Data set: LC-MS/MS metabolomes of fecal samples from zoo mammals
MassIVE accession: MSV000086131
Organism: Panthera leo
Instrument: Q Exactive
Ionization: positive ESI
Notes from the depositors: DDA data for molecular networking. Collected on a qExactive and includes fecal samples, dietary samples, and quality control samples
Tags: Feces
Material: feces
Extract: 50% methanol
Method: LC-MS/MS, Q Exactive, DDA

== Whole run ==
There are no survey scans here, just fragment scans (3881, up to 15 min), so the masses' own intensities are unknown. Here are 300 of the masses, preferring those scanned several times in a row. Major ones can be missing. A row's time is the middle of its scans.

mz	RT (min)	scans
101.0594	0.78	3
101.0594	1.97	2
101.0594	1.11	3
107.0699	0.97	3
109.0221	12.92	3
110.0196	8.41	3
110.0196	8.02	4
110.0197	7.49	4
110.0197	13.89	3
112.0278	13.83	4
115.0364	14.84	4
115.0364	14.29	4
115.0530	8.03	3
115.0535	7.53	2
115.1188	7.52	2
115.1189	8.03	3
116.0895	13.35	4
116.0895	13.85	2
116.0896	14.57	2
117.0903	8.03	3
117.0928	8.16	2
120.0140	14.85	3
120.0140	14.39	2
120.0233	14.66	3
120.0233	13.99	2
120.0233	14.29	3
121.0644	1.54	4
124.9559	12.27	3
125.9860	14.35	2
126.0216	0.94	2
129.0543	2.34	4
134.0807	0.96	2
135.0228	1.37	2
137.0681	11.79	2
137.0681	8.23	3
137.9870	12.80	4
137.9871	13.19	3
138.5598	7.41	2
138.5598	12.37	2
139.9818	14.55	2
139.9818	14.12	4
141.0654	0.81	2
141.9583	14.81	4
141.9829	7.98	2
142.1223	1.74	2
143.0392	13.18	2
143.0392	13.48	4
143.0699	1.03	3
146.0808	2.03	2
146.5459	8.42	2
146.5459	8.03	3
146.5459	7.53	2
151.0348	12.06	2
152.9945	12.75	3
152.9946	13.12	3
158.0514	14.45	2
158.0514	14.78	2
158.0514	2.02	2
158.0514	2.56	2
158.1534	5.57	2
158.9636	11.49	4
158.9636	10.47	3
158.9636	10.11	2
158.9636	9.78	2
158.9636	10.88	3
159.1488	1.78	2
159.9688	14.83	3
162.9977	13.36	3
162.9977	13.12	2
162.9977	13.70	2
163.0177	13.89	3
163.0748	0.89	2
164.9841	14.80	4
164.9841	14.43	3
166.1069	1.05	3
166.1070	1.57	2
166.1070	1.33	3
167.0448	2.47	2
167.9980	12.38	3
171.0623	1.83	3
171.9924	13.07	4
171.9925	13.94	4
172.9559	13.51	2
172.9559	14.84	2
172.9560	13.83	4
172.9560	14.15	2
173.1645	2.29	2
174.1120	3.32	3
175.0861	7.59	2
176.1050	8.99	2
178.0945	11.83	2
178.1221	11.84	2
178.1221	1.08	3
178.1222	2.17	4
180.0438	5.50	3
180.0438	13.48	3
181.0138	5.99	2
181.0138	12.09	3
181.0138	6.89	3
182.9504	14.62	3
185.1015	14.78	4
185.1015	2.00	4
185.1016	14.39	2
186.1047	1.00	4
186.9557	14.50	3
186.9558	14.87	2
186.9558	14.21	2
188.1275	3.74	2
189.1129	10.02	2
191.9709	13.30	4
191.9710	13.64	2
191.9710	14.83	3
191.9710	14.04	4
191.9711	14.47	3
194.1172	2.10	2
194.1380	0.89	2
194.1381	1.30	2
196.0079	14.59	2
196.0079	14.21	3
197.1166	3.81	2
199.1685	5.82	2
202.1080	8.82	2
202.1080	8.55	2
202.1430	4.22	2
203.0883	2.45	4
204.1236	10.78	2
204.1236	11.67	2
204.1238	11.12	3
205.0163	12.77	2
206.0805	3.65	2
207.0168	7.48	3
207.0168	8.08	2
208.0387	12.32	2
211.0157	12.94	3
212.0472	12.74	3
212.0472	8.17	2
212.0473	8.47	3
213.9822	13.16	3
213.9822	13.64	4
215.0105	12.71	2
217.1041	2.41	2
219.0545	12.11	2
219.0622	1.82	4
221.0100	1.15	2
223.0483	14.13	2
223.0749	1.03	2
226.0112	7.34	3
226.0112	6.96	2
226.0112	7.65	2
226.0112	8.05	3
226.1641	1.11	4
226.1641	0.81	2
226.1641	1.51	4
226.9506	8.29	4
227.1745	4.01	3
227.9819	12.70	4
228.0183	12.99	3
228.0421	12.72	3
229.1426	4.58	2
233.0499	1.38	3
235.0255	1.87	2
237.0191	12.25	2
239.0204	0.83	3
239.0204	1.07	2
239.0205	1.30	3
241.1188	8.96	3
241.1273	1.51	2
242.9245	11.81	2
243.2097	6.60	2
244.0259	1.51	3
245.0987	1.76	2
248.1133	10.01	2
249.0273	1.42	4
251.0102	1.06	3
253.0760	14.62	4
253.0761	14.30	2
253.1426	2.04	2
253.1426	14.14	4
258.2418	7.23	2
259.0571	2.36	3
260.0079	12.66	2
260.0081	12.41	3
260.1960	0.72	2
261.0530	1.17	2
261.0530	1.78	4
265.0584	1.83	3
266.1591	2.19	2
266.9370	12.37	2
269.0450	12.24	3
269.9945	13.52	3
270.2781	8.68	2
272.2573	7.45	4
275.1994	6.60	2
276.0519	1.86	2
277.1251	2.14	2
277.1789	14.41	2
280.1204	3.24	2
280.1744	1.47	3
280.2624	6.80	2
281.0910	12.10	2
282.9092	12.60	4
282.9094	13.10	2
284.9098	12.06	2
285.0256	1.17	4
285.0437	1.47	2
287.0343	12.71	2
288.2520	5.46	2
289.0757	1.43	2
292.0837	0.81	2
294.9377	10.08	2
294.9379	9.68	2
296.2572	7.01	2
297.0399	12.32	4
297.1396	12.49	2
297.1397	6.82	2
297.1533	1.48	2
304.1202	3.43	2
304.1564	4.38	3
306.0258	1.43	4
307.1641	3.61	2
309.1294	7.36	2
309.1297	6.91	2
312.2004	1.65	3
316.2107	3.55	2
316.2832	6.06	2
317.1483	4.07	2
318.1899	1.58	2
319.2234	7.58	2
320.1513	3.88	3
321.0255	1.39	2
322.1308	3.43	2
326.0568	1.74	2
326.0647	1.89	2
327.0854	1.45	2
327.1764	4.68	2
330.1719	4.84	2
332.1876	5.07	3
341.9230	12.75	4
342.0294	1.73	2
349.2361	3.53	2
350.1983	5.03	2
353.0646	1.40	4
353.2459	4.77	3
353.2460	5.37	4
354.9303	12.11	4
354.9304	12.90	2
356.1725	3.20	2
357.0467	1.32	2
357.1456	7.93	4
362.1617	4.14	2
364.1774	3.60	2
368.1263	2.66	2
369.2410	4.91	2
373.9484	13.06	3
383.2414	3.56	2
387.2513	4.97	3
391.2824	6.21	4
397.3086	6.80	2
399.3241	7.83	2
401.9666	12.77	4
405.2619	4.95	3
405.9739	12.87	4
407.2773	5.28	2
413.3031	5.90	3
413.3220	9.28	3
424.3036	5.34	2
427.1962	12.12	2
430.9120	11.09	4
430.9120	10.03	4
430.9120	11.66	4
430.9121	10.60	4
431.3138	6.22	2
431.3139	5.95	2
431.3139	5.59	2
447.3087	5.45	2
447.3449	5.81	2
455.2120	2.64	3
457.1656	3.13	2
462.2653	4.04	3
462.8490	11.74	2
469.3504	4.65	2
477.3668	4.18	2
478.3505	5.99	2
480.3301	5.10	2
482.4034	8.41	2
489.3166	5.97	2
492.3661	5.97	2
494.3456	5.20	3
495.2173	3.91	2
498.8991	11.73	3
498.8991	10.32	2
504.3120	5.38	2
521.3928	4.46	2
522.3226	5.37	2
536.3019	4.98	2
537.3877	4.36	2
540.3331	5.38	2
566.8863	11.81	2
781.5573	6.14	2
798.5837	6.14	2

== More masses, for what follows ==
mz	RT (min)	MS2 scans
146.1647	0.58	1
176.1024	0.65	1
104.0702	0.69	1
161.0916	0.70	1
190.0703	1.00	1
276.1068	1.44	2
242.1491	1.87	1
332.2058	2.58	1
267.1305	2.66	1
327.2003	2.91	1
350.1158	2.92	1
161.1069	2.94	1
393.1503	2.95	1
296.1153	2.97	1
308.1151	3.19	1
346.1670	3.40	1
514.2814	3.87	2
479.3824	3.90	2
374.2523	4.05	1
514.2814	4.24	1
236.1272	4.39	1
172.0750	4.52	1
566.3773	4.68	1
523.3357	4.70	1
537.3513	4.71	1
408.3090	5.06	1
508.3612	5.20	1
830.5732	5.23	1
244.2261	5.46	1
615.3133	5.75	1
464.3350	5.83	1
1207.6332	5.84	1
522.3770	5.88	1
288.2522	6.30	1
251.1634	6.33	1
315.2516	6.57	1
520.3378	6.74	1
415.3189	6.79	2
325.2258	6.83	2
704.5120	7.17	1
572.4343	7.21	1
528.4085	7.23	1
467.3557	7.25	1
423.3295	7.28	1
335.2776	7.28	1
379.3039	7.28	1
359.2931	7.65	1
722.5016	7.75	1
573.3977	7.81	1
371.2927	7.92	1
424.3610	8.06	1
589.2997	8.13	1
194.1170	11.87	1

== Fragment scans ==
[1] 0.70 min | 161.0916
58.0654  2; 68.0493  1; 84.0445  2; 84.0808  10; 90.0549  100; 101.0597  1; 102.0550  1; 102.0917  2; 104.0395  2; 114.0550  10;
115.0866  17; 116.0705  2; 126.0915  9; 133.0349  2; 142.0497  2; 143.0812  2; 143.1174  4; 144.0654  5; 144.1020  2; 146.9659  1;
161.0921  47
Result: [M+H]+ of C6H12N2O3; probably alanyl-L-alanine, CC(N)C(=O)NC(C)C(=O)O or a near isomer. Estimated probability 0.72.
Peak formulas, by exact mass: 84.0808 C5H10N+ (CH3NO3 lost); 90.0549 C3H8NO2+ (C3H5NO lost); 114.0550 C5H8NO2+ (CH5NO lost); 115.0866 C5H11N2O+ (CH2O2 lost); 144.0654 C6H10NO3+ (NH3 lost); 161.0921 C6H13N2O3+ (precursor)

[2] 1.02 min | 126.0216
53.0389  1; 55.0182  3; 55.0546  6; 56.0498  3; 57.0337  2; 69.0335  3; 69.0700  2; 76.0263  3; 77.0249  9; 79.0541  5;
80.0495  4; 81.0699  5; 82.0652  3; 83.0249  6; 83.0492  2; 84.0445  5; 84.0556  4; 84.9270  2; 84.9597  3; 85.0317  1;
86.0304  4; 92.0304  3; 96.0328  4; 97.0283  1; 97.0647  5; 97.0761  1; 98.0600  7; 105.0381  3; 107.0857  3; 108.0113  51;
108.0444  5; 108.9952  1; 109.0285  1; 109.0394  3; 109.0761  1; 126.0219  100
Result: [M+H]+ of C2H7NO3S; best candidate, uncertain: Taurine, NCCS(=O)(=O)O. Estimated probability 0.67.
Structure candidates for C2H7NO3S [M+H]+, most likely first: 0.67 Taurine, NCCS(=O)(=O)O; 0.33 none of these
Peak formulas, by exact mass: 108.0113 C2H6NO2S+ (H2O lost); 126.0219 C2H8NO3S+ (precursor)

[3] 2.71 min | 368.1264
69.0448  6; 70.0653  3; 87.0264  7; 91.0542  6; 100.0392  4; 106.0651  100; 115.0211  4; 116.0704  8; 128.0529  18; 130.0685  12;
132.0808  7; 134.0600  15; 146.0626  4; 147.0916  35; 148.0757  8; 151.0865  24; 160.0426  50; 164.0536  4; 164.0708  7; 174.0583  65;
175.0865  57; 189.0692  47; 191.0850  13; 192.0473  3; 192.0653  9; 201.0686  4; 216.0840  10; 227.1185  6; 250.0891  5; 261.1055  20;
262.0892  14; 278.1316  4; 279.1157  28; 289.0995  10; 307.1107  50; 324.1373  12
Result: [M+H]+ of C16H21N3O5S; a weak lead is CC1(C)SC(C(NC(=O)C(N)c2ccccc2)C(=O)O)NC1C(=O)O or something close to it. Estimated probability 0.60.
Peak formulas, by exact mass: 69.0448 C3H5N2+; 87.0264 C4H7S+; 91.0542 C7H7+; 100.0392 C4H6NO2+; 106.0651 C7H8N+; 116.0704 C5H10NO2+; 128.0529 C6H10NS+; 130.0685 C6H12NS+; 132.0808 C9H10N+; 134.0600 C8H8NO+; 146.0626 C6H12NOS+; 147.0916 C9H11N2+; 148.0757 C9H10NO+; 151.0865 C8H11N2O+; 160.0426 C6H10NO2S+; 164.0708 C9H10NO2+; 174.0583 C7H12NO2S+; 175.0865 C10H11N2O+; 192.0653 C10H10NO3+; 201.0686 C8H13N2O2S+; 216.0840 C13H14NS+; 227.1185 C14H15N2O+; 250.0891 C13H16NO2S+; 261.1055 C14H17N2OS+; 262.0892 C14H16NO2S+; 278.1316 C14H20N3OS+ (C2H2O4 lost); 279.1157 C14H19N2O2S+ (C2H3NO3 lost); 289.0995 C15H17N2O2S+ (CH5NO3 lost); 307.1107 C15H19N2O3S+ (CH3NO2 lost); 324.1373 C15H22N3O3S+ (CO2 lost)

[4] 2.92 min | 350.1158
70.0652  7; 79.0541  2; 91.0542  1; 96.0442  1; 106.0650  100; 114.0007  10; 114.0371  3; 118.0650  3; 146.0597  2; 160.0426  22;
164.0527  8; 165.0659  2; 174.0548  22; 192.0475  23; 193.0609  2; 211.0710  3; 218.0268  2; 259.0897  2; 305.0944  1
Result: Ampicillin, C16H19N3O4S, [M+H]+, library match (level 2). SMILES CC1(C)SC2C(NC(=O)C(N)c3ccccc3)C(=O)N2C1C(=O)O Regioisomers cannot be ruled out by MS2.
Peak formulas, by exact mass: 70.0652 C4H8N+; 79.0541 C6H7+; 91.0542 C7H7+ benzyl/tropylium; 96.0442 C5H6NO+; 106.0650 C7H8N+; 114.0007 C4H4NOS+; 114.0371 C5H8NS+; 118.0650 C8H8N+; 146.0597 C9H8NO+; 160.0426 C6H10NO2S+; 164.0527 C9H10NS+; 165.0659 C8H9N2O2+; 174.0548 C10H8NO2+; 192.0475 C10H10NOS+; 193.0609 C9H9N2O3+; 211.0710 C9H11N2O4+; 218.0268 C11H8NO2S+; 259.0897 C14H15N2OS+ (C2H5NO3 lost); 305.0944 C15H17N2O3S+ (CH3NO lost)

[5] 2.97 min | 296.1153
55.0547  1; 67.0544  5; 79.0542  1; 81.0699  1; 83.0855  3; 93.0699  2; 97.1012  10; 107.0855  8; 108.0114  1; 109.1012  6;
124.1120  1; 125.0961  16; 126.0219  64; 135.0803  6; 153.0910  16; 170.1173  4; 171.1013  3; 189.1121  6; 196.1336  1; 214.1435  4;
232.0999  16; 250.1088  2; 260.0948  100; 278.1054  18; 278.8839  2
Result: [M+H]+ of C11H21NO6S; best candidate, uncertain: azelaoyltaurine, O=C(O)CCCCCCCC(=O)NCCS(=O)(=O)O. Estimated probability 0.61.
Structure candidates for C11H21NO6S [M+H]+, most likely first: 0.61 azelaoyltaurine, O=C(O)CCCCCCCC(=O)NCCS(=O)(=O)O; 0.39 none of these
Peak formulas, by exact mass: 67.0544 C5H7+; 97.1012 C7H13+; 107.0855 C8H11+; 109.1012 C8H13+; 125.0961 C8H13O+; 126.0219 C2H8NO3S+; 135.0803 C9H11O+; 153.0910 C9H13O2+; 189.1121 C9H17O4+; 232.0999 C10H18NO3S+ (CH2O2 + H2O lost); 260.0948 C11H18NO4S+ (2 H2O lost); 278.1054 C11H20NO5S+ (H2O lost)

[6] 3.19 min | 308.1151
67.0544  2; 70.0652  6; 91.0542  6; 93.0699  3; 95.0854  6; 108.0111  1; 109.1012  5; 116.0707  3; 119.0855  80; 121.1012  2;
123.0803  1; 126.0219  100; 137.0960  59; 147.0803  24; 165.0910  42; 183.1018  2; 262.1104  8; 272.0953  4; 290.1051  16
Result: A weak lead: FA 10:2;O2 amide of taurine, C12H21NO6S, [M+H]+. Estimated probability 0.51.
Peak formulas, by exact mass: 70.0652 C4H8N+; 91.0542 C7H7+; 95.0854 C7H11+; 109.1012 C8H13+; 119.0855 C9H11+; 126.0219 C2H8NO3S+; 137.0960 C9H13O+; 147.0803 C10H11O+; 165.0910 C10H13O2+; 262.1104 C11H20NO4S+ (CH2O2 lost); 290.1051 C12H20NO5S+ (H2O lost)

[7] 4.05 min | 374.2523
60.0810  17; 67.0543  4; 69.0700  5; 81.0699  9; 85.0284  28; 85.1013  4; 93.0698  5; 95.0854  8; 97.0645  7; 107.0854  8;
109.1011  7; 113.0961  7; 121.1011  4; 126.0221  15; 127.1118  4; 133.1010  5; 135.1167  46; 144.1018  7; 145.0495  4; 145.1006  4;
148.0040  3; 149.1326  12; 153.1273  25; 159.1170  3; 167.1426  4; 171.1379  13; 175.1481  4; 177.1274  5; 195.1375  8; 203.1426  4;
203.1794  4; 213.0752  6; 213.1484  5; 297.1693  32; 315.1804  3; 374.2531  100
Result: CAR 12:1;O2, C19H35NO6, [M+H]+; acylcarnitine by its class-specific fragments.
Peak formulas, by exact mass: 60.0810 C3H10N+; 67.0543 C5H7+; 69.0700 C5H9+; 81.0699 C6H9+; 85.0284 C4H5O2+; 85.1013 C6H13+; 93.0698 C7H9+; 95.0854 C7H11+; 97.0645 C6H9O+; 107.0854 C8H11+; 109.1011 C8H13+; 113.0961 C7H13O+; 121.1011 C9H13+; 127.1118 C8H15O+; 133.1010 C10H13+; 135.1167 C10H15+; 144.1018 C7H14NO2+; 145.0495 C6H9O4+; 145.1006 C11H13+; 149.1326 C11H17+; 153.1273 C10H17O+; 159.1170 C12H15+; 167.1426 C11H19O+; 171.1379 C10H19O2+; 175.1481 C13H19+; 177.1274 C12H17O+; 195.1375 C12H19O2+; 203.1426 C14H19O+; 203.1794 C15H23+; 213.1484 C12H21O3+; 297.1693 C16H25O5+; 315.1804 C16H27O6+ (C3H9N lost); 374.2531 C19H36NO6+ (precursor)

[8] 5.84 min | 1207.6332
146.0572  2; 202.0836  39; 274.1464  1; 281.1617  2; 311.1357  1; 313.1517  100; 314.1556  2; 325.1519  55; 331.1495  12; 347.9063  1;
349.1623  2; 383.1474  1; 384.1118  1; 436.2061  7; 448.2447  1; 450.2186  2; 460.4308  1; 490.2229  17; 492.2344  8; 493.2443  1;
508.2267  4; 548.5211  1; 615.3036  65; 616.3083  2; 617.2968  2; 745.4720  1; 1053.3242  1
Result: [2M+Na]+ of C33H44N4O6; best candidate, uncertain: Urobilinogen, CCC1=C(C)C(Cc2[nH]c(Cc3[nH]c(CC4NC(=O)C(C)=C4CC)c(C)c3CCC(=O)O)c(CCC(=O)O)c2C)NC1=O. Estimated probability 0.64. Likely class: Tetrapyrroles and derivatives. Another ion of the same compound would help confirm this.

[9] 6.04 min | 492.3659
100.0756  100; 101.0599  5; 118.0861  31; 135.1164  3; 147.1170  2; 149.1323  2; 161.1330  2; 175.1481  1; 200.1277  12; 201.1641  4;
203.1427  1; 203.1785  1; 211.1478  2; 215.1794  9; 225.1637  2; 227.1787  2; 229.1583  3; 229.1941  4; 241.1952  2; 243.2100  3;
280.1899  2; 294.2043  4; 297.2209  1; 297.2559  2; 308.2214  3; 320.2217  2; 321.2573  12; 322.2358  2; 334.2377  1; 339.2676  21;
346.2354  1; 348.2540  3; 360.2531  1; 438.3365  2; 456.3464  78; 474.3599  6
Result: [M+H]+ of C29H49NO5; probably Val-DCA, CC(C)C(NC(=O)CCC(C)C1CCC2C3CCC4CC(O)CCC4(C)C3CC(O)C12C)C(=O)O or a near isomer. Estimated probability 0.70. Likely class: Steroids and steroid derivatives.
Peak formulas, by exact mass: 100.0756 C5H10NO+; 101.0599 C5H9O2+; 118.0861 C5H12NO2+; 200.1277 C10H18NO3+; 215.1794 C16H23+; 229.1941 C17H25+; 456.3464 C29H46NO3+ (2 H2O lost)

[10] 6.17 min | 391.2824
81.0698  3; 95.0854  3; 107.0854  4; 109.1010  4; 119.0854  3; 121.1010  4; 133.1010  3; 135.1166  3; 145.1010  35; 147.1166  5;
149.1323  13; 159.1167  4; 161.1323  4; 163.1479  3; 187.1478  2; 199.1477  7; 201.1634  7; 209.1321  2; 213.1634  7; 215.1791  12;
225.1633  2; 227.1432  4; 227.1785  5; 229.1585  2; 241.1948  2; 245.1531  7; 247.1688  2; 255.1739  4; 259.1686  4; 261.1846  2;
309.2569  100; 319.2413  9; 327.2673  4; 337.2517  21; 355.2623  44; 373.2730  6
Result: C24H38O4, seen as [M+H]+. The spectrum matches 12-Ketolithocholic acid, CC12C(=O)CC3C(CCC4CC(O)CCC43C)C1CCC2C(C)CCC(=O)O (MSI level 2).
Peak formulas, by exact mass: 81.0698 C6H9+; 95.0854 C7H11+; 107.0854 C8H11+; 109.1010 C8H13+; 119.0854 C9H11+; 121.1010 C9H13+; 133.1010 C10H13+; 135.1166 C10H15+; 145.1010 C11H13+; 147.1166 C11H15+; 149.1323 C11H17+; 159.1167 C12H15+; 161.1323 C12H17+; 163.1479 C12H19+; 187.1478 C14H19+; 199.1477 C15H19+; 201.1634 C15H21+; 213.1634 C16H21+; 215.1791 C16H23+; 227.1785 C17H23+; 241.1948 C18H25+; 245.1531 C16H21O2+; 247.1688 C16H23O2+; 259.1686 C17H23O2+; 309.2569 C23H33+; 319.2413 C24H31+; 327.2673 C23H35O+ (CH2O2 + H2O lost); 337.2517 C24H33O+ (3 H2O lost); 355.2623 C24H35O2+ (2 H2O lost); 373.2730 C24H37O3+ (H2O lost)

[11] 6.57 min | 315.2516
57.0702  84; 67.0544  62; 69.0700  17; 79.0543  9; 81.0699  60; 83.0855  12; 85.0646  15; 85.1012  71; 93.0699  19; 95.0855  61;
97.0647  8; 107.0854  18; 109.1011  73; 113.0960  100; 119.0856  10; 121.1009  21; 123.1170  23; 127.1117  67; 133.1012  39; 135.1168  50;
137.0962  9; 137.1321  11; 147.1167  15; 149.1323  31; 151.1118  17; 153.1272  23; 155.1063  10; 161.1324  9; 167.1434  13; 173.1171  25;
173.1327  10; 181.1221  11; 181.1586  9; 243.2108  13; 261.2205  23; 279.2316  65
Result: A weak lead: FA 18:1;O2, C18H34O4, [M+H]+. Estimated probability 0.67.
Peak formulas, by exact mass: 57.0702 C4H9+; 67.0544 C5H7+; 69.0700 C5H9+; 79.0543 C6H7+; 81.0699 C6H9+; 83.0855 C6H11+; 85.0646 C5H9O+; 85.1012 C6H13+; 93.0699 C7H9+; 95.0855 C7H11+; 97.0647 C6H9O+; 107.0854 C8H11+; 109.1011 C8H13+; 113.0960 C7H13O+; 119.0856 C9H11+; 121.1009 C9H13+; 123.1170 C9H15+; 127.1117 C8H15O+; 133.1012 C10H13+; 135.1168 C10H15+; 137.0962 C9H13O+; 137.1321 C10H17+; 147.1167 C11H15+; 149.1323 C11H17+; 151.1118 C10H15O+; 153.1272 C10H17O+; 155.1063 C9H15O2+; 161.1324 C12H17+; 167.1434 C11H19O+; 173.1171 C9H17O3+; 173.1327 C13H17+; 181.1586 C12H21O+; 243.2108 C18H27+; 261.2205 C18H29O+ (3 H2O lost); 279.2316 C18H31O2+ (2 H2O lost)

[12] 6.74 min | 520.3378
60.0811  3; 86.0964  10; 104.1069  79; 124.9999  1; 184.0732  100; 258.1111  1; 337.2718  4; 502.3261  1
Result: lysophosphatidylcholine; LPC 18:2; C26H50NO7P; [M+H]+. Double-bond position and branching are not determined.
Peak formulas, by exact mass: 86.0964 C5H12N+; 104.1069 C5H14NO+; 184.0732 C5H15NO4P+

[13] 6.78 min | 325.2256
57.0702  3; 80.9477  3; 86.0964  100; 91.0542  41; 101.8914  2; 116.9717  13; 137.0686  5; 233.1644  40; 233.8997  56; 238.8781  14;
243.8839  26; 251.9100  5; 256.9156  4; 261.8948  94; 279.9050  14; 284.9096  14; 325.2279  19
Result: [M]+ of C21H29N2O, probably Denatonium, CC[N+](CC)(CC(=O)Nc1c(C)cccc1C)Cc1ccccc1. Some main peaks are unassigned, so the spectrum may be mixed.

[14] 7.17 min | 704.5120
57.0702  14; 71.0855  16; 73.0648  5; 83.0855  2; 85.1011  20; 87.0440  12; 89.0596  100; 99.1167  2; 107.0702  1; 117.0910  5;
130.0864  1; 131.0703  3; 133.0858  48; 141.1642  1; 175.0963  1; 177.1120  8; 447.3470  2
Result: [M+NH4]+ of C34H70O13; a weak lead is CCCCCCCCCCOCCOCCOCCOCCOCCOCCOCCOCCOCCOCCOCCOCCO or something close to it. Estimated probability 0.58. Likely class: Organooxygen compounds.
Peak formulas, by exact mass: 57.0702 C4H9+; 71.0855 C5H11+; 73.0648 C4H9O+; 85.1011 C6H13+; 87.0440 C4H7O2+; 89.0596 C4H9O2+; 117.0910 C6H13O2+; 133.0858 C6H13O3+; 177.1120 C8H17O4+

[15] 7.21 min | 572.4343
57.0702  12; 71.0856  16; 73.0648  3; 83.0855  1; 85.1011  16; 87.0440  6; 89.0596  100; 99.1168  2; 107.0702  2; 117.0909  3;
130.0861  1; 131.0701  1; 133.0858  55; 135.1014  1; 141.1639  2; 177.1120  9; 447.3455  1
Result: [M+NH4]+ of C28H58O10; a weak lead is CCCCCCCCCCOCCOCCOCCOCCOCCOCCOCCOCCOCCO or something close to it. Estimated probability 0.54.
Peak formulas, by exact mass: 57.0702 C4H9+; 71.0856 C5H11+; 85.1011 C6H13+; 87.0440 C4H7O2+; 89.0596 C4H9O2+; 133.0858 C6H13O3+; 177.1120 C8H17O4+

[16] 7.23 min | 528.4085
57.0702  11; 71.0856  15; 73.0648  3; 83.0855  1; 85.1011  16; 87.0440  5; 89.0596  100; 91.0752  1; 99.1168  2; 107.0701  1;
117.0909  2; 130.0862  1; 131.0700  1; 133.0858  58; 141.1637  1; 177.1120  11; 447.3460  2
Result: [M+NH4]+ of C26H54O9; probably CCCCCCCCCCOCCOCCOCCOCCOCCOCCOCCOCCO or a near isomer. Estimated probability 0.71.
Peak formulas, by exact mass: 57.0702 C4H9+; 71.0856 C5H11+; 85.1011 C6H13+; 87.0440 C4H7O2+; 89.0596 C4H9O2+; 133.0858 C6H13O3+; 177.1120 C8H17O4+

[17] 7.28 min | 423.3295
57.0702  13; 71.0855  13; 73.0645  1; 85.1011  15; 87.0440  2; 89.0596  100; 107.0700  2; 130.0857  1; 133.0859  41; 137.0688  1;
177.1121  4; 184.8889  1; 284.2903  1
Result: [M+H]+ of C22H46O7; a weak lead is CCCCCCCCCCOCCOCCOCCOCCOCCOCCO or something close to it. Estimated probability 0.60.
Peak formulas, by exact mass: 57.0702 C4H9+; 71.0855 C5H11+; 85.1011 C6H13+; 89.0596 C4H9O2+; 133.0859 C6H13O3+; 177.1121 C8H17O4+

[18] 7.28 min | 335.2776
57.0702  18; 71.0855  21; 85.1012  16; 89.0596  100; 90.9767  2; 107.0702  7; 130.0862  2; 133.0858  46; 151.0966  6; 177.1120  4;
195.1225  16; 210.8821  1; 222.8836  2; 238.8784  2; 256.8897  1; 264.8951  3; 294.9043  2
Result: [M+H]+ of C18H38O5; a weak lead is 2-[2-[2-(2-decoxyethoxy)ethoxy]ethoxy]ethanol, CCCCCCCCCCOCCOCCOCCOCCO or something close to it. Estimated probability 0.70.
Peak formulas, by exact mass: 57.0702 C4H9+; 71.0855 C5H11+; 85.1012 C6H13+; 107.0702 C4H11O3+; 151.0966 C6H15O4+; 195.1225 C8H19O5+

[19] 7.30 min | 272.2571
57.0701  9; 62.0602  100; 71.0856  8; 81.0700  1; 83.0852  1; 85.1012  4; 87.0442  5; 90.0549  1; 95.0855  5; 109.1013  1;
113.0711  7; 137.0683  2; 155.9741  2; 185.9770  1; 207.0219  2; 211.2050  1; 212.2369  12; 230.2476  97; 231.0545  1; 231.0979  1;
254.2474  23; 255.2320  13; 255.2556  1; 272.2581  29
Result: Fragments are those of a N-acylethanolamine. Mass fits NAE 14:0, C16H33NO2, as [M+H]+. Branching and the place of the chain on the backbone are not determined.
Peak formulas, by exact mass: 57.0701 C4H9+; 62.0602 C2H8NO+; 71.0856 C5H11+; 85.1012 C6H13+; 87.0442 C4H7O2+; 95.0855 C7H11+; 212.2369 C14H30N+ (C2H4O2 lost); 230.2476 C14H32NO+ (C2H2O lost); 254.2474 C16H32NO+ (H2O lost); 255.2320 C16H31O2+ (NH3 lost); 272.2581 C16H34NO2+ (precursor)

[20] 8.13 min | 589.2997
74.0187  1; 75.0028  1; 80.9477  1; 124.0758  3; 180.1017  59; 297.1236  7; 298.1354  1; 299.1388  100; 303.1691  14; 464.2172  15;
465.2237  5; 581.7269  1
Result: [M+H]+ of C33H40N4O6; a weak lead is C=CC1=C(C)C(Cc2[nH]c(Cc3[nH]c(C=C4NC(=O)C(C)=C4CC)c(C)c3CCC(=O)O)c(CCC(=O)O)c2C)NC1=O or something close to it. Estimated probability 0.51. Likely class: Tetrapyrroles and derivatives.
Peak formulas, by exact mass: 180.1017 C10H14NO2+; 297.1236 C17H17N2O3+; 299.1388 C17H19N2O3+; 303.1691 C17H23N2O3+; 464.2172 C26H30N3O5+

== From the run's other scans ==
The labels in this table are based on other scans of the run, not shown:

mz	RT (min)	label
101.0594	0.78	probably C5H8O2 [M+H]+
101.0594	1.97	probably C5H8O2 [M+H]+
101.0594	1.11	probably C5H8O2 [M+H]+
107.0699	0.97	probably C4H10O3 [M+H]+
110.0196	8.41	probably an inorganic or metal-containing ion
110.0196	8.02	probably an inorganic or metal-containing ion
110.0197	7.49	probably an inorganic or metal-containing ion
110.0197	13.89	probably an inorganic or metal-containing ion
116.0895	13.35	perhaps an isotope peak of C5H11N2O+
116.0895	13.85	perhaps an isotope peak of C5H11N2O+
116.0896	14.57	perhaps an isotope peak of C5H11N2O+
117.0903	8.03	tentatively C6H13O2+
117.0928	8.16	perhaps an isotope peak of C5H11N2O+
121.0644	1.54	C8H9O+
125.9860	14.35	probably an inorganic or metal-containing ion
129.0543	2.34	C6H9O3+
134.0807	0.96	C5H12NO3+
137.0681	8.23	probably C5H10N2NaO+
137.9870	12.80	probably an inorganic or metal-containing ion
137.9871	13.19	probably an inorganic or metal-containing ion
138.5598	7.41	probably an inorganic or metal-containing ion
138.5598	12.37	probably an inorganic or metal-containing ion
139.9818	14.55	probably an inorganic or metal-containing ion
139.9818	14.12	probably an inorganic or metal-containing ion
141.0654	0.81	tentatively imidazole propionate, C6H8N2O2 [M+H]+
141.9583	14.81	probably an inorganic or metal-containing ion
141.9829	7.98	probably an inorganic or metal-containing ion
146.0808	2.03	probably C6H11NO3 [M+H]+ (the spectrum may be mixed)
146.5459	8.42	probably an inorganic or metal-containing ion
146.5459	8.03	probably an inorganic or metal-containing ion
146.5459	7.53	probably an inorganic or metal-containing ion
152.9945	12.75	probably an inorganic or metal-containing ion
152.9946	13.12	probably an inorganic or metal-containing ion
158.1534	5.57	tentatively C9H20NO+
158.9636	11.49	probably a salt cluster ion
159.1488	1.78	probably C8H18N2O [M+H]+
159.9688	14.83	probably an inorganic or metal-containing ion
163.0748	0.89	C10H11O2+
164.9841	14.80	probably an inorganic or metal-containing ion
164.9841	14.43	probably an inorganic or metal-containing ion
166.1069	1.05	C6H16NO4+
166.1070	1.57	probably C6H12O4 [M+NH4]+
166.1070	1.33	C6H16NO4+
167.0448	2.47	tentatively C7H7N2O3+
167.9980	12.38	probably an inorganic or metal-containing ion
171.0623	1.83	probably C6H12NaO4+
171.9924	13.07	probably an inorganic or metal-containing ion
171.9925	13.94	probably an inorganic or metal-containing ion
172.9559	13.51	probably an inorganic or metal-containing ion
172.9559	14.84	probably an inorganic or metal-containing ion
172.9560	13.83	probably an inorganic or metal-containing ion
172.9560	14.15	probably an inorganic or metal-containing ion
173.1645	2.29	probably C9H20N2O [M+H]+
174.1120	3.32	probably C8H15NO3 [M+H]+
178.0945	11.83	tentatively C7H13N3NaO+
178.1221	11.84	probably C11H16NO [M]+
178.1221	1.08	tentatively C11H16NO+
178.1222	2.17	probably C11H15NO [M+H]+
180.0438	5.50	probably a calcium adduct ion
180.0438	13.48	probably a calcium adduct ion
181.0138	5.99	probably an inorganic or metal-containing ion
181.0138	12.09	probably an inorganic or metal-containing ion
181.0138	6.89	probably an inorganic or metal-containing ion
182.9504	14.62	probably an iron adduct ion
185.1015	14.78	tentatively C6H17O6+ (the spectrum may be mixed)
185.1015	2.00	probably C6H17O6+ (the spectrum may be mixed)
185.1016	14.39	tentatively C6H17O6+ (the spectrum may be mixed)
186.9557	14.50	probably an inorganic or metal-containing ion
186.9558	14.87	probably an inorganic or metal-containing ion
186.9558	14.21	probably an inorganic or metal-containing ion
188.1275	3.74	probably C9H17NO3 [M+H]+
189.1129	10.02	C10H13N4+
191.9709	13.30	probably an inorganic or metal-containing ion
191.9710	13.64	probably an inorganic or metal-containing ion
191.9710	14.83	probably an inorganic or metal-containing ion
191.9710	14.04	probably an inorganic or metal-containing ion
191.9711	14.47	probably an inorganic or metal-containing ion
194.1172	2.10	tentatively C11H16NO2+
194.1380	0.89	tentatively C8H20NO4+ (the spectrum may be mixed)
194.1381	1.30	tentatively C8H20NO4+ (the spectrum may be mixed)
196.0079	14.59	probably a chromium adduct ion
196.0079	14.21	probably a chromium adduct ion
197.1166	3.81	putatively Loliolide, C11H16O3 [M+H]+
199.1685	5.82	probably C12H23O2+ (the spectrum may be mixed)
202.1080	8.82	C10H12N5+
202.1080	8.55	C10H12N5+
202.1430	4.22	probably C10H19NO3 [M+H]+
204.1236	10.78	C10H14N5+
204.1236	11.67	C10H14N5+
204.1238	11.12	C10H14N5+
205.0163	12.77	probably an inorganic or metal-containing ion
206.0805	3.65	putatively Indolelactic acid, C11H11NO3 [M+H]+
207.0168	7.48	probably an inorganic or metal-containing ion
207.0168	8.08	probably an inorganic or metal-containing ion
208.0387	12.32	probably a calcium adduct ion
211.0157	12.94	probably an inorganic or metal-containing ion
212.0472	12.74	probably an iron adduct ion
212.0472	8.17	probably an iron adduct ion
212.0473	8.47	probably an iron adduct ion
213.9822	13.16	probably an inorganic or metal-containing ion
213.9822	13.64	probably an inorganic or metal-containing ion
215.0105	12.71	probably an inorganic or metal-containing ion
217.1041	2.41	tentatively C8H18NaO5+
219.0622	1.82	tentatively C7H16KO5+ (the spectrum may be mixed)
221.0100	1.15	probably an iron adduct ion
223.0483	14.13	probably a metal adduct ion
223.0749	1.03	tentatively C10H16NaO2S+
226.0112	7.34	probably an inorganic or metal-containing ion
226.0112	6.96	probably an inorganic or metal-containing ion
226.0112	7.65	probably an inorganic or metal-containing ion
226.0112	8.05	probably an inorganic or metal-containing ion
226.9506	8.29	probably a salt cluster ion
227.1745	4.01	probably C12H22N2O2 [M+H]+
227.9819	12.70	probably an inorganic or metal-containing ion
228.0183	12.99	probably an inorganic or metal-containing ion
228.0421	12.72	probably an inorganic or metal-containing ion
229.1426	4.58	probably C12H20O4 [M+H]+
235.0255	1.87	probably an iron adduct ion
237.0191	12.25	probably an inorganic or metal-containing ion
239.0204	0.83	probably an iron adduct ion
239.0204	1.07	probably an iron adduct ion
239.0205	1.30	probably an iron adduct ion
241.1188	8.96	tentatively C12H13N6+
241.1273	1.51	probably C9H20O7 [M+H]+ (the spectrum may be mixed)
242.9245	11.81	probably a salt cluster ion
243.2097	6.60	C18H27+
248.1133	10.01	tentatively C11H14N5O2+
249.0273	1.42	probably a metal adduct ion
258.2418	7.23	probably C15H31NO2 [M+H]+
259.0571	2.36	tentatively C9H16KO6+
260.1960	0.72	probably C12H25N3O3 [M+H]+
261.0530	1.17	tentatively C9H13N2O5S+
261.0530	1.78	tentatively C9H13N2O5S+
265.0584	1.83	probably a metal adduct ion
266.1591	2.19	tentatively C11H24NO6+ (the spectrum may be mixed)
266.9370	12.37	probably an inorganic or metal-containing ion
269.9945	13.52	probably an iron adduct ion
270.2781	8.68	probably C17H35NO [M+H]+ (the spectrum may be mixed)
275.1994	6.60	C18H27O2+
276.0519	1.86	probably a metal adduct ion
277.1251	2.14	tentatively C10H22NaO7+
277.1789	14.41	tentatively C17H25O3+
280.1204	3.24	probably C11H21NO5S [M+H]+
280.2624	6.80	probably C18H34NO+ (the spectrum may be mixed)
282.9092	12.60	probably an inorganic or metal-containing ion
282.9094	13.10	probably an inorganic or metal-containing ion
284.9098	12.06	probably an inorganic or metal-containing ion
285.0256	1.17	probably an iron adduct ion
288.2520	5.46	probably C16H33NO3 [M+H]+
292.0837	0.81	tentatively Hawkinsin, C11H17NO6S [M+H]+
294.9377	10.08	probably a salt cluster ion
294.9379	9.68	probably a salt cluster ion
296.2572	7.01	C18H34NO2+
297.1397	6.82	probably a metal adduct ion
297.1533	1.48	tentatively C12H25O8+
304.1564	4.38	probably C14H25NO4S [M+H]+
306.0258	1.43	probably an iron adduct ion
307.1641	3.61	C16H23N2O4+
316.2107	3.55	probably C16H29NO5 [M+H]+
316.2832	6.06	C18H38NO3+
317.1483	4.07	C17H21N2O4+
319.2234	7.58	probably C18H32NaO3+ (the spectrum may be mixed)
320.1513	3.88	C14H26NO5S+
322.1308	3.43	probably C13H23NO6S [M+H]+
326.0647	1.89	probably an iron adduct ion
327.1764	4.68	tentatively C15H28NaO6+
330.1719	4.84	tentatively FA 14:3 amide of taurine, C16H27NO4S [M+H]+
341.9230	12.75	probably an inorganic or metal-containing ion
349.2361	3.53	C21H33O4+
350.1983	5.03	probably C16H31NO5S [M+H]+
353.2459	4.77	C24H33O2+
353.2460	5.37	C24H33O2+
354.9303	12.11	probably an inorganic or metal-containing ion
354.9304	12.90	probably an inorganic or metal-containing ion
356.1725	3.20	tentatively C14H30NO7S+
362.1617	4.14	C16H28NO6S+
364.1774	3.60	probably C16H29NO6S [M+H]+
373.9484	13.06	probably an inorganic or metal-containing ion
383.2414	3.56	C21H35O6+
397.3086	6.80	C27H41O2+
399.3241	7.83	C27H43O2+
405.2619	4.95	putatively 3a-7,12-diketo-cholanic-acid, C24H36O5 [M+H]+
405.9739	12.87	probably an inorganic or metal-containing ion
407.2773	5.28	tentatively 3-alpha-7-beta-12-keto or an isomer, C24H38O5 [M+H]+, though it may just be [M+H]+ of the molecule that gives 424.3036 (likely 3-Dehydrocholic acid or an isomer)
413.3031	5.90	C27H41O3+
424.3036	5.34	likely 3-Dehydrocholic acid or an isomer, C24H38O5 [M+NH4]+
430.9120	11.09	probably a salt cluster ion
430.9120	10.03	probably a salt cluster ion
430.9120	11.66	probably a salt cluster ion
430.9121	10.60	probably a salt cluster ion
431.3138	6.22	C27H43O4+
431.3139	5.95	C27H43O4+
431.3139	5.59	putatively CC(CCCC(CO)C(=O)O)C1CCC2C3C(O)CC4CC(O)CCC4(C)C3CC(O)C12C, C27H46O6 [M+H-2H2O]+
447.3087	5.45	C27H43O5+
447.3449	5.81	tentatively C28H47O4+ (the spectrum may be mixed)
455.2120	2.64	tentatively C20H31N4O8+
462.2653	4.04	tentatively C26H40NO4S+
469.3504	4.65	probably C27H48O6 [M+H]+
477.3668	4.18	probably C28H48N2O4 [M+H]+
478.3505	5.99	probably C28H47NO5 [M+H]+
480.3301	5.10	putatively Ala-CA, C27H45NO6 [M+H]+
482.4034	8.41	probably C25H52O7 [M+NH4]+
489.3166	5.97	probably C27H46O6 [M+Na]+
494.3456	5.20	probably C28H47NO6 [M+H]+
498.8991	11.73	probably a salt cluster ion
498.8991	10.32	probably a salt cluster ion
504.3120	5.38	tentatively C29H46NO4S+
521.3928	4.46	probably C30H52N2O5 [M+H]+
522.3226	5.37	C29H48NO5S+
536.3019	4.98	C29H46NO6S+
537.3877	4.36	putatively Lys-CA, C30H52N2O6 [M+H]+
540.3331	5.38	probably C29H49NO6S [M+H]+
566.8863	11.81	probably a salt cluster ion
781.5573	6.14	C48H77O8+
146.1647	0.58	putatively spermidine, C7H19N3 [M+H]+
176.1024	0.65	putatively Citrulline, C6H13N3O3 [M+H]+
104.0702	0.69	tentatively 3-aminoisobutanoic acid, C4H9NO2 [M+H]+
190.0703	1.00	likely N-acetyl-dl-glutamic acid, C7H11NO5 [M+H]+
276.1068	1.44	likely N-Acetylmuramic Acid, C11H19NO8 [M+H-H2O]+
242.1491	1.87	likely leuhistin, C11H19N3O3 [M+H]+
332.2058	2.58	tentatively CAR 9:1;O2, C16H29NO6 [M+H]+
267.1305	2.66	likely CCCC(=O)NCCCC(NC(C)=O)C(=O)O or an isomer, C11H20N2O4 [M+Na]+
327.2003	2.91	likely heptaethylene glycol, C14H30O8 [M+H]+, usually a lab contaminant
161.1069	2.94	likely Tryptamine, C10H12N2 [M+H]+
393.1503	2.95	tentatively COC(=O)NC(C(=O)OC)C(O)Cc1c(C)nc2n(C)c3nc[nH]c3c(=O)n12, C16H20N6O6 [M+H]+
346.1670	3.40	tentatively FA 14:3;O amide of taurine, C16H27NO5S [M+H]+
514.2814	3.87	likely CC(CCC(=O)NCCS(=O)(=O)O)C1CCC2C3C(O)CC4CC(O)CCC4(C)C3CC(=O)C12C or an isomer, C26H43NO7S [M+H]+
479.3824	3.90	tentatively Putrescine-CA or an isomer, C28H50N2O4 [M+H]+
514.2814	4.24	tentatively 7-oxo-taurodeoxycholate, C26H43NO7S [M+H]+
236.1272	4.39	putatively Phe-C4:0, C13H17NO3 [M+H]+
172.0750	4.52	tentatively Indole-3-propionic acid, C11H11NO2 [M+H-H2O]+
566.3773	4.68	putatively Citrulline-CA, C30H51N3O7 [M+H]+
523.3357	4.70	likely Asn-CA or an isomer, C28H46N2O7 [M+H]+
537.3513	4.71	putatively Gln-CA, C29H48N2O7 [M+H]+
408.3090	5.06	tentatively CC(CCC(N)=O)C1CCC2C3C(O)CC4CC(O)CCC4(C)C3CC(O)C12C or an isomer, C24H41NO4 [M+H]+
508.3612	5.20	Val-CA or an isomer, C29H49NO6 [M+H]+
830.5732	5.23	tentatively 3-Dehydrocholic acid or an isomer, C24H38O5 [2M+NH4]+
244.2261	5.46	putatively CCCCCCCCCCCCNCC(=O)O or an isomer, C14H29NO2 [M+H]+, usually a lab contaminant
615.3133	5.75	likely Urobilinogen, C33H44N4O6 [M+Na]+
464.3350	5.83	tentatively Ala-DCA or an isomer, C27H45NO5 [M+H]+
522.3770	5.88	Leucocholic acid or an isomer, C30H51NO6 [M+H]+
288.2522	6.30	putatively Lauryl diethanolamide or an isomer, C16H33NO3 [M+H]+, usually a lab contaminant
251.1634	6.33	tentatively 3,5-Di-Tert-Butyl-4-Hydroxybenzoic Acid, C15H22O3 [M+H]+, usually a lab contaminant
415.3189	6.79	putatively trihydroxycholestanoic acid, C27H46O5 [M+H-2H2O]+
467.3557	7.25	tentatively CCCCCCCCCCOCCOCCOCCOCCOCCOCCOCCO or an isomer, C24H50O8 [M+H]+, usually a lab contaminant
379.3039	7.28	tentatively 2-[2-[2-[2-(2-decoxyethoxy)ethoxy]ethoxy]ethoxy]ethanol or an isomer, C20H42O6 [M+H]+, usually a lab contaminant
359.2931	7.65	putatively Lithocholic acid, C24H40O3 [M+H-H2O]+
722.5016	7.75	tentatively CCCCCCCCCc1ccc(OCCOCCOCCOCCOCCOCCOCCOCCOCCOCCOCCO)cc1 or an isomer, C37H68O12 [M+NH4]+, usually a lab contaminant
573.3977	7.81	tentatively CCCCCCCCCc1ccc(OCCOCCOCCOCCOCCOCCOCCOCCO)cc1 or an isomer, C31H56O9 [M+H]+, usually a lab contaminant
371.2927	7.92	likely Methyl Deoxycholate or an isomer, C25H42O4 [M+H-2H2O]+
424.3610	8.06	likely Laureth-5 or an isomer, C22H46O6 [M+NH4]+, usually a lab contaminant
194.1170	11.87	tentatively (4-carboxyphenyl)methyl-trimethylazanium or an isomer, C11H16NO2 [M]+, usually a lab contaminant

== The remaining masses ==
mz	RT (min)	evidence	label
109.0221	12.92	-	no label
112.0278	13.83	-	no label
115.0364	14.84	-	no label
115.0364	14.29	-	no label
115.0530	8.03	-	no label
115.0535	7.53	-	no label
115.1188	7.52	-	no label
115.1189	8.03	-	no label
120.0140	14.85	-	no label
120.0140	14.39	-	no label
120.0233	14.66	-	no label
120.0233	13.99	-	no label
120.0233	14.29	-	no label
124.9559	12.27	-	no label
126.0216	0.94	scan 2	tentatively Taurine, C2H7NO3S [M+H]+
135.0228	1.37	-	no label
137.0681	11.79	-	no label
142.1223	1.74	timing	probably [M+H-NH3]+ of the molecule that gives 159.1488 (C8H18N2O)
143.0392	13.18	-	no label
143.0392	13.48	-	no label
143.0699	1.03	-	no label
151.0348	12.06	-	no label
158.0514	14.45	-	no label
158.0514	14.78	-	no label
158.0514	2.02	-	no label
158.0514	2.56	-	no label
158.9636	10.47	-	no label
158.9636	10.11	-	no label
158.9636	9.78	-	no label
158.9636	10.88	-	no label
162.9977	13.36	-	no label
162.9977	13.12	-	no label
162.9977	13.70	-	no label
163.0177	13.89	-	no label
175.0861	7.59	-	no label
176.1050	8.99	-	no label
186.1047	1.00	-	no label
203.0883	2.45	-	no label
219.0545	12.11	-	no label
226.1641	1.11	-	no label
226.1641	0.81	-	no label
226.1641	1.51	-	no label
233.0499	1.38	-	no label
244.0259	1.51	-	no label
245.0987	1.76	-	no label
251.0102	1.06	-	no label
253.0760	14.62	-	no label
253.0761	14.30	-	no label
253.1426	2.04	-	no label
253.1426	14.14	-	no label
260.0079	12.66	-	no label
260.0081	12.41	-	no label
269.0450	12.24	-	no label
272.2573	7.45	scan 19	NAE 14:0, C16H33NO2 [M+H]+
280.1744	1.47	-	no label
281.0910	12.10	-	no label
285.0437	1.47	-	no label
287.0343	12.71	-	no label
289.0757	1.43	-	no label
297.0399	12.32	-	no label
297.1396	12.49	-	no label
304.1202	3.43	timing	probably [M+H-H2O]+ of the molecule that gives 322.1308 (C13H23NO6S)
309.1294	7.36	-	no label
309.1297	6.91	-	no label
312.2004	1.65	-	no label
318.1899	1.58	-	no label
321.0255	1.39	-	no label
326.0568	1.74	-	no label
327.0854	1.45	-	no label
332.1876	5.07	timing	probably [M+H-H2O]+ of the molecule that gives 350.1983 (C16H31NO5S)
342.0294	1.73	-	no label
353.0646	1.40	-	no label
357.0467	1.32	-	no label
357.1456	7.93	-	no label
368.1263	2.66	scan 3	tentatively CC1(C)SC(C(NC(=O)C(N)c2ccccc2)C(=O)O)NC1C(=O)O or an isomer, C16H21N3O5S [M+H]+
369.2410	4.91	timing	probably [M+H-2H2O]+ of the molecule that gives 405.2619 (putatively 3a-7,12-diketo-cholanic-acid)
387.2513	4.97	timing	probably [M+H-H2O]+ of the molecule that gives 405.2619 (putatively 3a-7,12-diketo-cholanic-acid)
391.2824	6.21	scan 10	putatively 12-Ketolithocholic acid, C24H38O4 [M+H]+
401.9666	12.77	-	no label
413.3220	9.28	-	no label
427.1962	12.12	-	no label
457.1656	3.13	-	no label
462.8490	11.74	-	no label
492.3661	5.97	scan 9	likely Val-DCA or an isomer, C29H49NO5 [M+H]+
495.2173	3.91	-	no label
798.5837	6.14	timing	probably [2M+NH4]+ of the molecule that gives 391.2824 (putatively 12-Ketolithocholic acid)
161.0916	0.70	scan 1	likely alanyl-L-alanine or an isomer, C6H12N2O3 [M+H]+
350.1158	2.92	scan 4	putatively Ampicillin, C16H19N3O4S [M+H]+
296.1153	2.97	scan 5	tentatively azelaoyltaurine, C11H21NO6S [M+H]+
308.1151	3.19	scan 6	tentatively FA 10:2;O2 amide of taurine, C12H21NO6S [M+H]+
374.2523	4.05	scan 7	CAR 12:1;O2, C19H35NO6 [M+H]+
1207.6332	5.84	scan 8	tentatively Urobilinogen, C33H44N4O6 [2M+Na]+
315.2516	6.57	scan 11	tentatively FA 18:1;O2, C18H34O4 [M+H]+
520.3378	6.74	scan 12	LPC 18:2, C26H50NO7P [M+H]+
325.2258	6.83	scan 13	likely Denatonium, C21H29N2O [M]+ (the spectrum may be mixed), usually a lab contaminant
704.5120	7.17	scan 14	tentatively CCCCCCCCCCOCCOCCOCCOCCOCCOCCOCCOCCOCCOCCOCCOCCO or an isomer, C34H70O13 [M+NH4]+, usually a lab contaminant
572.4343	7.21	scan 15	tentatively CCCCCCCCCCOCCOCCOCCOCCOCCOCCOCCOCCOCCO or an isomer, C28H58O10 [M+NH4]+, usually a lab contaminant
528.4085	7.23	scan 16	likely CCCCCCCCCCOCCOCCOCCOCCOCCOCCOCCOCCO or an isomer, C26H54O9 [M+NH4]+, usually a lab contaminant
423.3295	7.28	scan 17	tentatively CCCCCCCCCCOCCOCCOCCOCCOCCOCCO or an isomer, C22H46O7 [M+H]+, usually a lab contaminant
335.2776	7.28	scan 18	tentatively 2-[2-[2-(2-decoxyethoxy)ethoxy]ethoxy]ethanol or an isomer, C18H38O5 [M+H]+, usually a lab contaminant
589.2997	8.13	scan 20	tentatively C=CC1=C(C)C(Cc2[nH]c(Cc3[nH]c(C=C4NC(=O)C(C)=C4CC)c(C)c3CCC(=O)O)c(CCC(=O)O)c2C)NC1=O or an isomer, C33H40N4O6 [M+H]+

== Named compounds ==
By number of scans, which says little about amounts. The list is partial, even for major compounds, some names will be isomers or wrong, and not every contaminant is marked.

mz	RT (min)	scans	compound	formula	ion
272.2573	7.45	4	NAE 14:0	C16H33NO2	[M+H]+
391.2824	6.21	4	putatively 12-Ketolithocholic acid	C24H38O4	[M+H]+
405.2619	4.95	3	putatively 3a-7,12-diketo-cholanic-acid	C24H36O5	[M+H]+
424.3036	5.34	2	likely 3-Dehydrocholic acid or an isomer	C24H38O5	[M+NH4]+
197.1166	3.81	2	putatively Loliolide	C11H16O3	[M+H]+
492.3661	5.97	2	likely Val-DCA or an isomer	C29H49NO5	[M+H]+
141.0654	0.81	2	tentatively imidazole propionate	C6H8N2O2	[M+H]+
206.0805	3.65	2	putatively Indolelactic acid	C11H11NO3	[M+H]+
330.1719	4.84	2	tentatively FA 14:3 amide of taurine	C16H27NO4S	[M+H]+
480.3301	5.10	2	putatively Ala-CA	C27H45NO6	[M+H]+
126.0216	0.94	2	tentatively Taurine	C2H7NO3S	[M+H]+
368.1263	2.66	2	tentatively CC1(C)SC(C(NC(=O)C(N)c2ccccc2)C(=O)O)NC1C(=O)O or an isomer	C16H21N3O5S	[M+H]+
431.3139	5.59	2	putatively CC(CCCC(CO)C(=O)O)C1CCC2C3C(O)CC4CC(O)CCC4(C)C3CC(O)C12C	C27H46O6	[M+H-2H2O]+
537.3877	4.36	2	putatively Lys-CA	C30H52N2O6	[M+H]+
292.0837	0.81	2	tentatively Hawkinsin	C11H17NO6S	[M+H]+
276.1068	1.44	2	likely N-Acetylmuramic Acid	C11H19NO8	[M+H-H2O]+
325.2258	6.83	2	likely Denatonium (the spectrum may be mixed), usually a lab contaminant	C21H29N2O	[M]+
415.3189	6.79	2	putatively trihydroxycholestanoic acid	C27H46O5	[M+H-2H2O]+
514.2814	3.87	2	likely CC(CCC(=O)NCCS(=O)(=O)O)C1CCC2C3C(O)CC4CC(O)CCC4(C)C3CC(=O)C12C or an isomer	C26H43NO7S	[M+H]+
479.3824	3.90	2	tentatively Putrescine-CA or an isomer	C28H50N2O4	[M+H]+
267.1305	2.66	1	likely CCCC(=O)NCCCC(NC(C)=O)C(=O)O or an isomer	C11H20N2O4	[M+Na]+
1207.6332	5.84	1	tentatively Urobilinogen	C33H44N4O6	[2M+Na]+
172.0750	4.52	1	tentatively Indole-3-propionic acid	C11H11NO2	[M+H-H2O]+
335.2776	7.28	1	tentatively 2-[2-[2-(2-decoxyethoxy)ethoxy]ethoxy]ethanol or an isomer, usually a lab contaminant	C18H38O5	[M+H]+
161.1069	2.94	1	likely Tryptamine	C10H12N2	[M+H]+
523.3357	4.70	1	likely Asn-CA or an isomer	C28H46N2O7	[M+H]+
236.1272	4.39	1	putatively Phe-C4:0	C13H17NO3	[M+H]+
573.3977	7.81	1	tentatively CCCCCCCCCc1ccc(OCCOCCOCCOCCOCCOCCOCCOCCO)cc1 or an isomer, usually a lab contaminant	C31H56O9	[M+H]+
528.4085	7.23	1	likely CCCCCCCCCCOCCOCCOCCOCCOCCOCCOCCOCCO or an isomer, usually a lab contaminant	C26H54O9	[M+NH4]+
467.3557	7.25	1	tentatively CCCCCCCCCCOCCOCCOCCOCCOCCOCCOCCO or an isomer, usually a lab contaminant	C24H50O8	[M+H]+
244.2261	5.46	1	putatively CCCCCCCCCCCCNCC(=O)O or an isomer, usually a lab contaminant	C14H29NO2	[M+H]+
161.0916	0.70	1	likely alanyl-L-alanine or an isomer	C6H12N2O3	[M+H]+
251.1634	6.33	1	tentatively 3,5-Di-Tert-Butyl-4-Hydroxybenzoic Acid, usually a lab contaminant	C15H22O3	[M+H]+
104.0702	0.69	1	tentatively 3-aminoisobutanoic acid	C4H9NO2	[M+H]+
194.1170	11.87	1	tentatively (4-carboxyphenyl)methyl-trimethylazanium or an isomer, usually a lab contaminant	C11H16NO2	[M]+
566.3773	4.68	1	putatively Citrulline-CA	C30H51N3O7	[M+H]+
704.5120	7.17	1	tentatively CCCCCCCCCCOCCOCCOCCOCCOCCOCCOCCOCCOCCOCCOCCOCCO or an isomer, usually a lab contaminant	C34H70O13	[M+NH4]+
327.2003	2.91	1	likely heptaethylene glycol, usually a lab contaminant	C14H30O8	[M+H]+
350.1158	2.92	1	putatively Ampicillin	C16H19N3O4S	[M+H]+
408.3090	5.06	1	tentatively CC(CCC(N)=O)C1CCC2C3C(O)CC4CC(O)CCC4(C)C3CC(O)C12C or an isomer	C24H41NO4	[M+H]+
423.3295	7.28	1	tentatively CCCCCCCCCCOCCOCCOCCOCCOCCOCCO or an isomer, usually a lab contaminant	C22H46O7	[M+H]+
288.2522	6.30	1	putatively Lauryl diethanolamide or an isomer, usually a lab contaminant	C16H33NO3	[M+H]+
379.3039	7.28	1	tentatively 2-[2-[2-[2-(2-decoxyethoxy)ethoxy]ethoxy]ethoxy]ethanol or an isomer, usually a lab contaminant	C20H42O6	[M+H]+
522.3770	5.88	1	Leucocholic acid or an isomer	C30H51NO6	[M+H]+
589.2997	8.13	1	tentatively C=CC1=C(C)C(Cc2[nH]c(Cc3[nH]c(C=C4NC(=O)C(C)=C4CC)c(C)c3CCC(=O)O)c(CCC(=O)O)c2C)NC1=O or an isomer	C33H40N4O6	[M+H]+
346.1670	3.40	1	tentatively FA 14:3;O amide of taurine	C16H27NO5S	[M+H]+
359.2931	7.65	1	putatively Lithocholic acid	C24H40O3	[M+H-H2O]+
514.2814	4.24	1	tentatively 7-oxo-taurodeoxycholate	C26H43NO7S	[M+H]+
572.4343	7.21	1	tentatively CCCCCCCCCCOCCOCCOCCOCCOCCOCCOCCOCCOCCO or an isomer, usually a lab contaminant	C28H58O10	[M+NH4]+
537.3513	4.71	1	putatively Gln-CA	C29H48N2O7	[M+H]+
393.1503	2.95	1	tentatively COC(=O)NC(C(=O)OC)C(O)Cc1c(C)nc2n(C)c3nc[nH]c3c(=O)n12	C16H20N6O6	[M+H]+
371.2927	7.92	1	likely Methyl Deoxycholate or an isomer	C25H42O4	[M+H-2H2O]+
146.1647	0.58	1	putatively spermidine	C7H19N3	[M+H]+
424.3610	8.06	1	likely Laureth-5 or an isomer, usually a lab contaminant	C22H46O6	[M+NH4]+
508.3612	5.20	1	Val-CA or an isomer	C29H49NO6	[M+H]+
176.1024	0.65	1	putatively Citrulline	C6H13N3O3	[M+H]+
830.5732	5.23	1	tentatively 3-Dehydrocholic acid or an isomer	C24H38O5	[2M+NH4]+
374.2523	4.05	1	CAR 12:1;O2	C19H35NO6	[M+H]+
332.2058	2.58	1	tentatively CAR 9:1;O2	C16H29NO6	[M+H]+
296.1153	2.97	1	tentatively azelaoyltaurine	C11H21NO6S	[M+H]+
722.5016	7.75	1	tentatively CCCCCCCCCc1ccc(OCCOCCOCCOCCOCCOCCOCCOCCOCCOCCOCCO)cc1 or an isomer, usually a lab contaminant	C37H68O12	[M+NH4]+
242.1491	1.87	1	likely leuhistin	C11H19N3O3	[M+H]+
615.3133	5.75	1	likely Urobilinogen	C33H44N4O6	[M+Na]+
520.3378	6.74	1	LPC 18:2	C26H50NO7P	[M+H]+
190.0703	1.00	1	likely N-acetyl-dl-glutamic acid	C7H11NO5	[M+H]+
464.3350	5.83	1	tentatively Ala-DCA or an isomer	C27H45NO5	[M+H]+
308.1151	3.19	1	tentatively FA 10:2;O2 amide of taurine	C12H21NO6S	[M+H]+
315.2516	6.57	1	tentatively FA 18:1;O2	C18H34O4	[M+H]+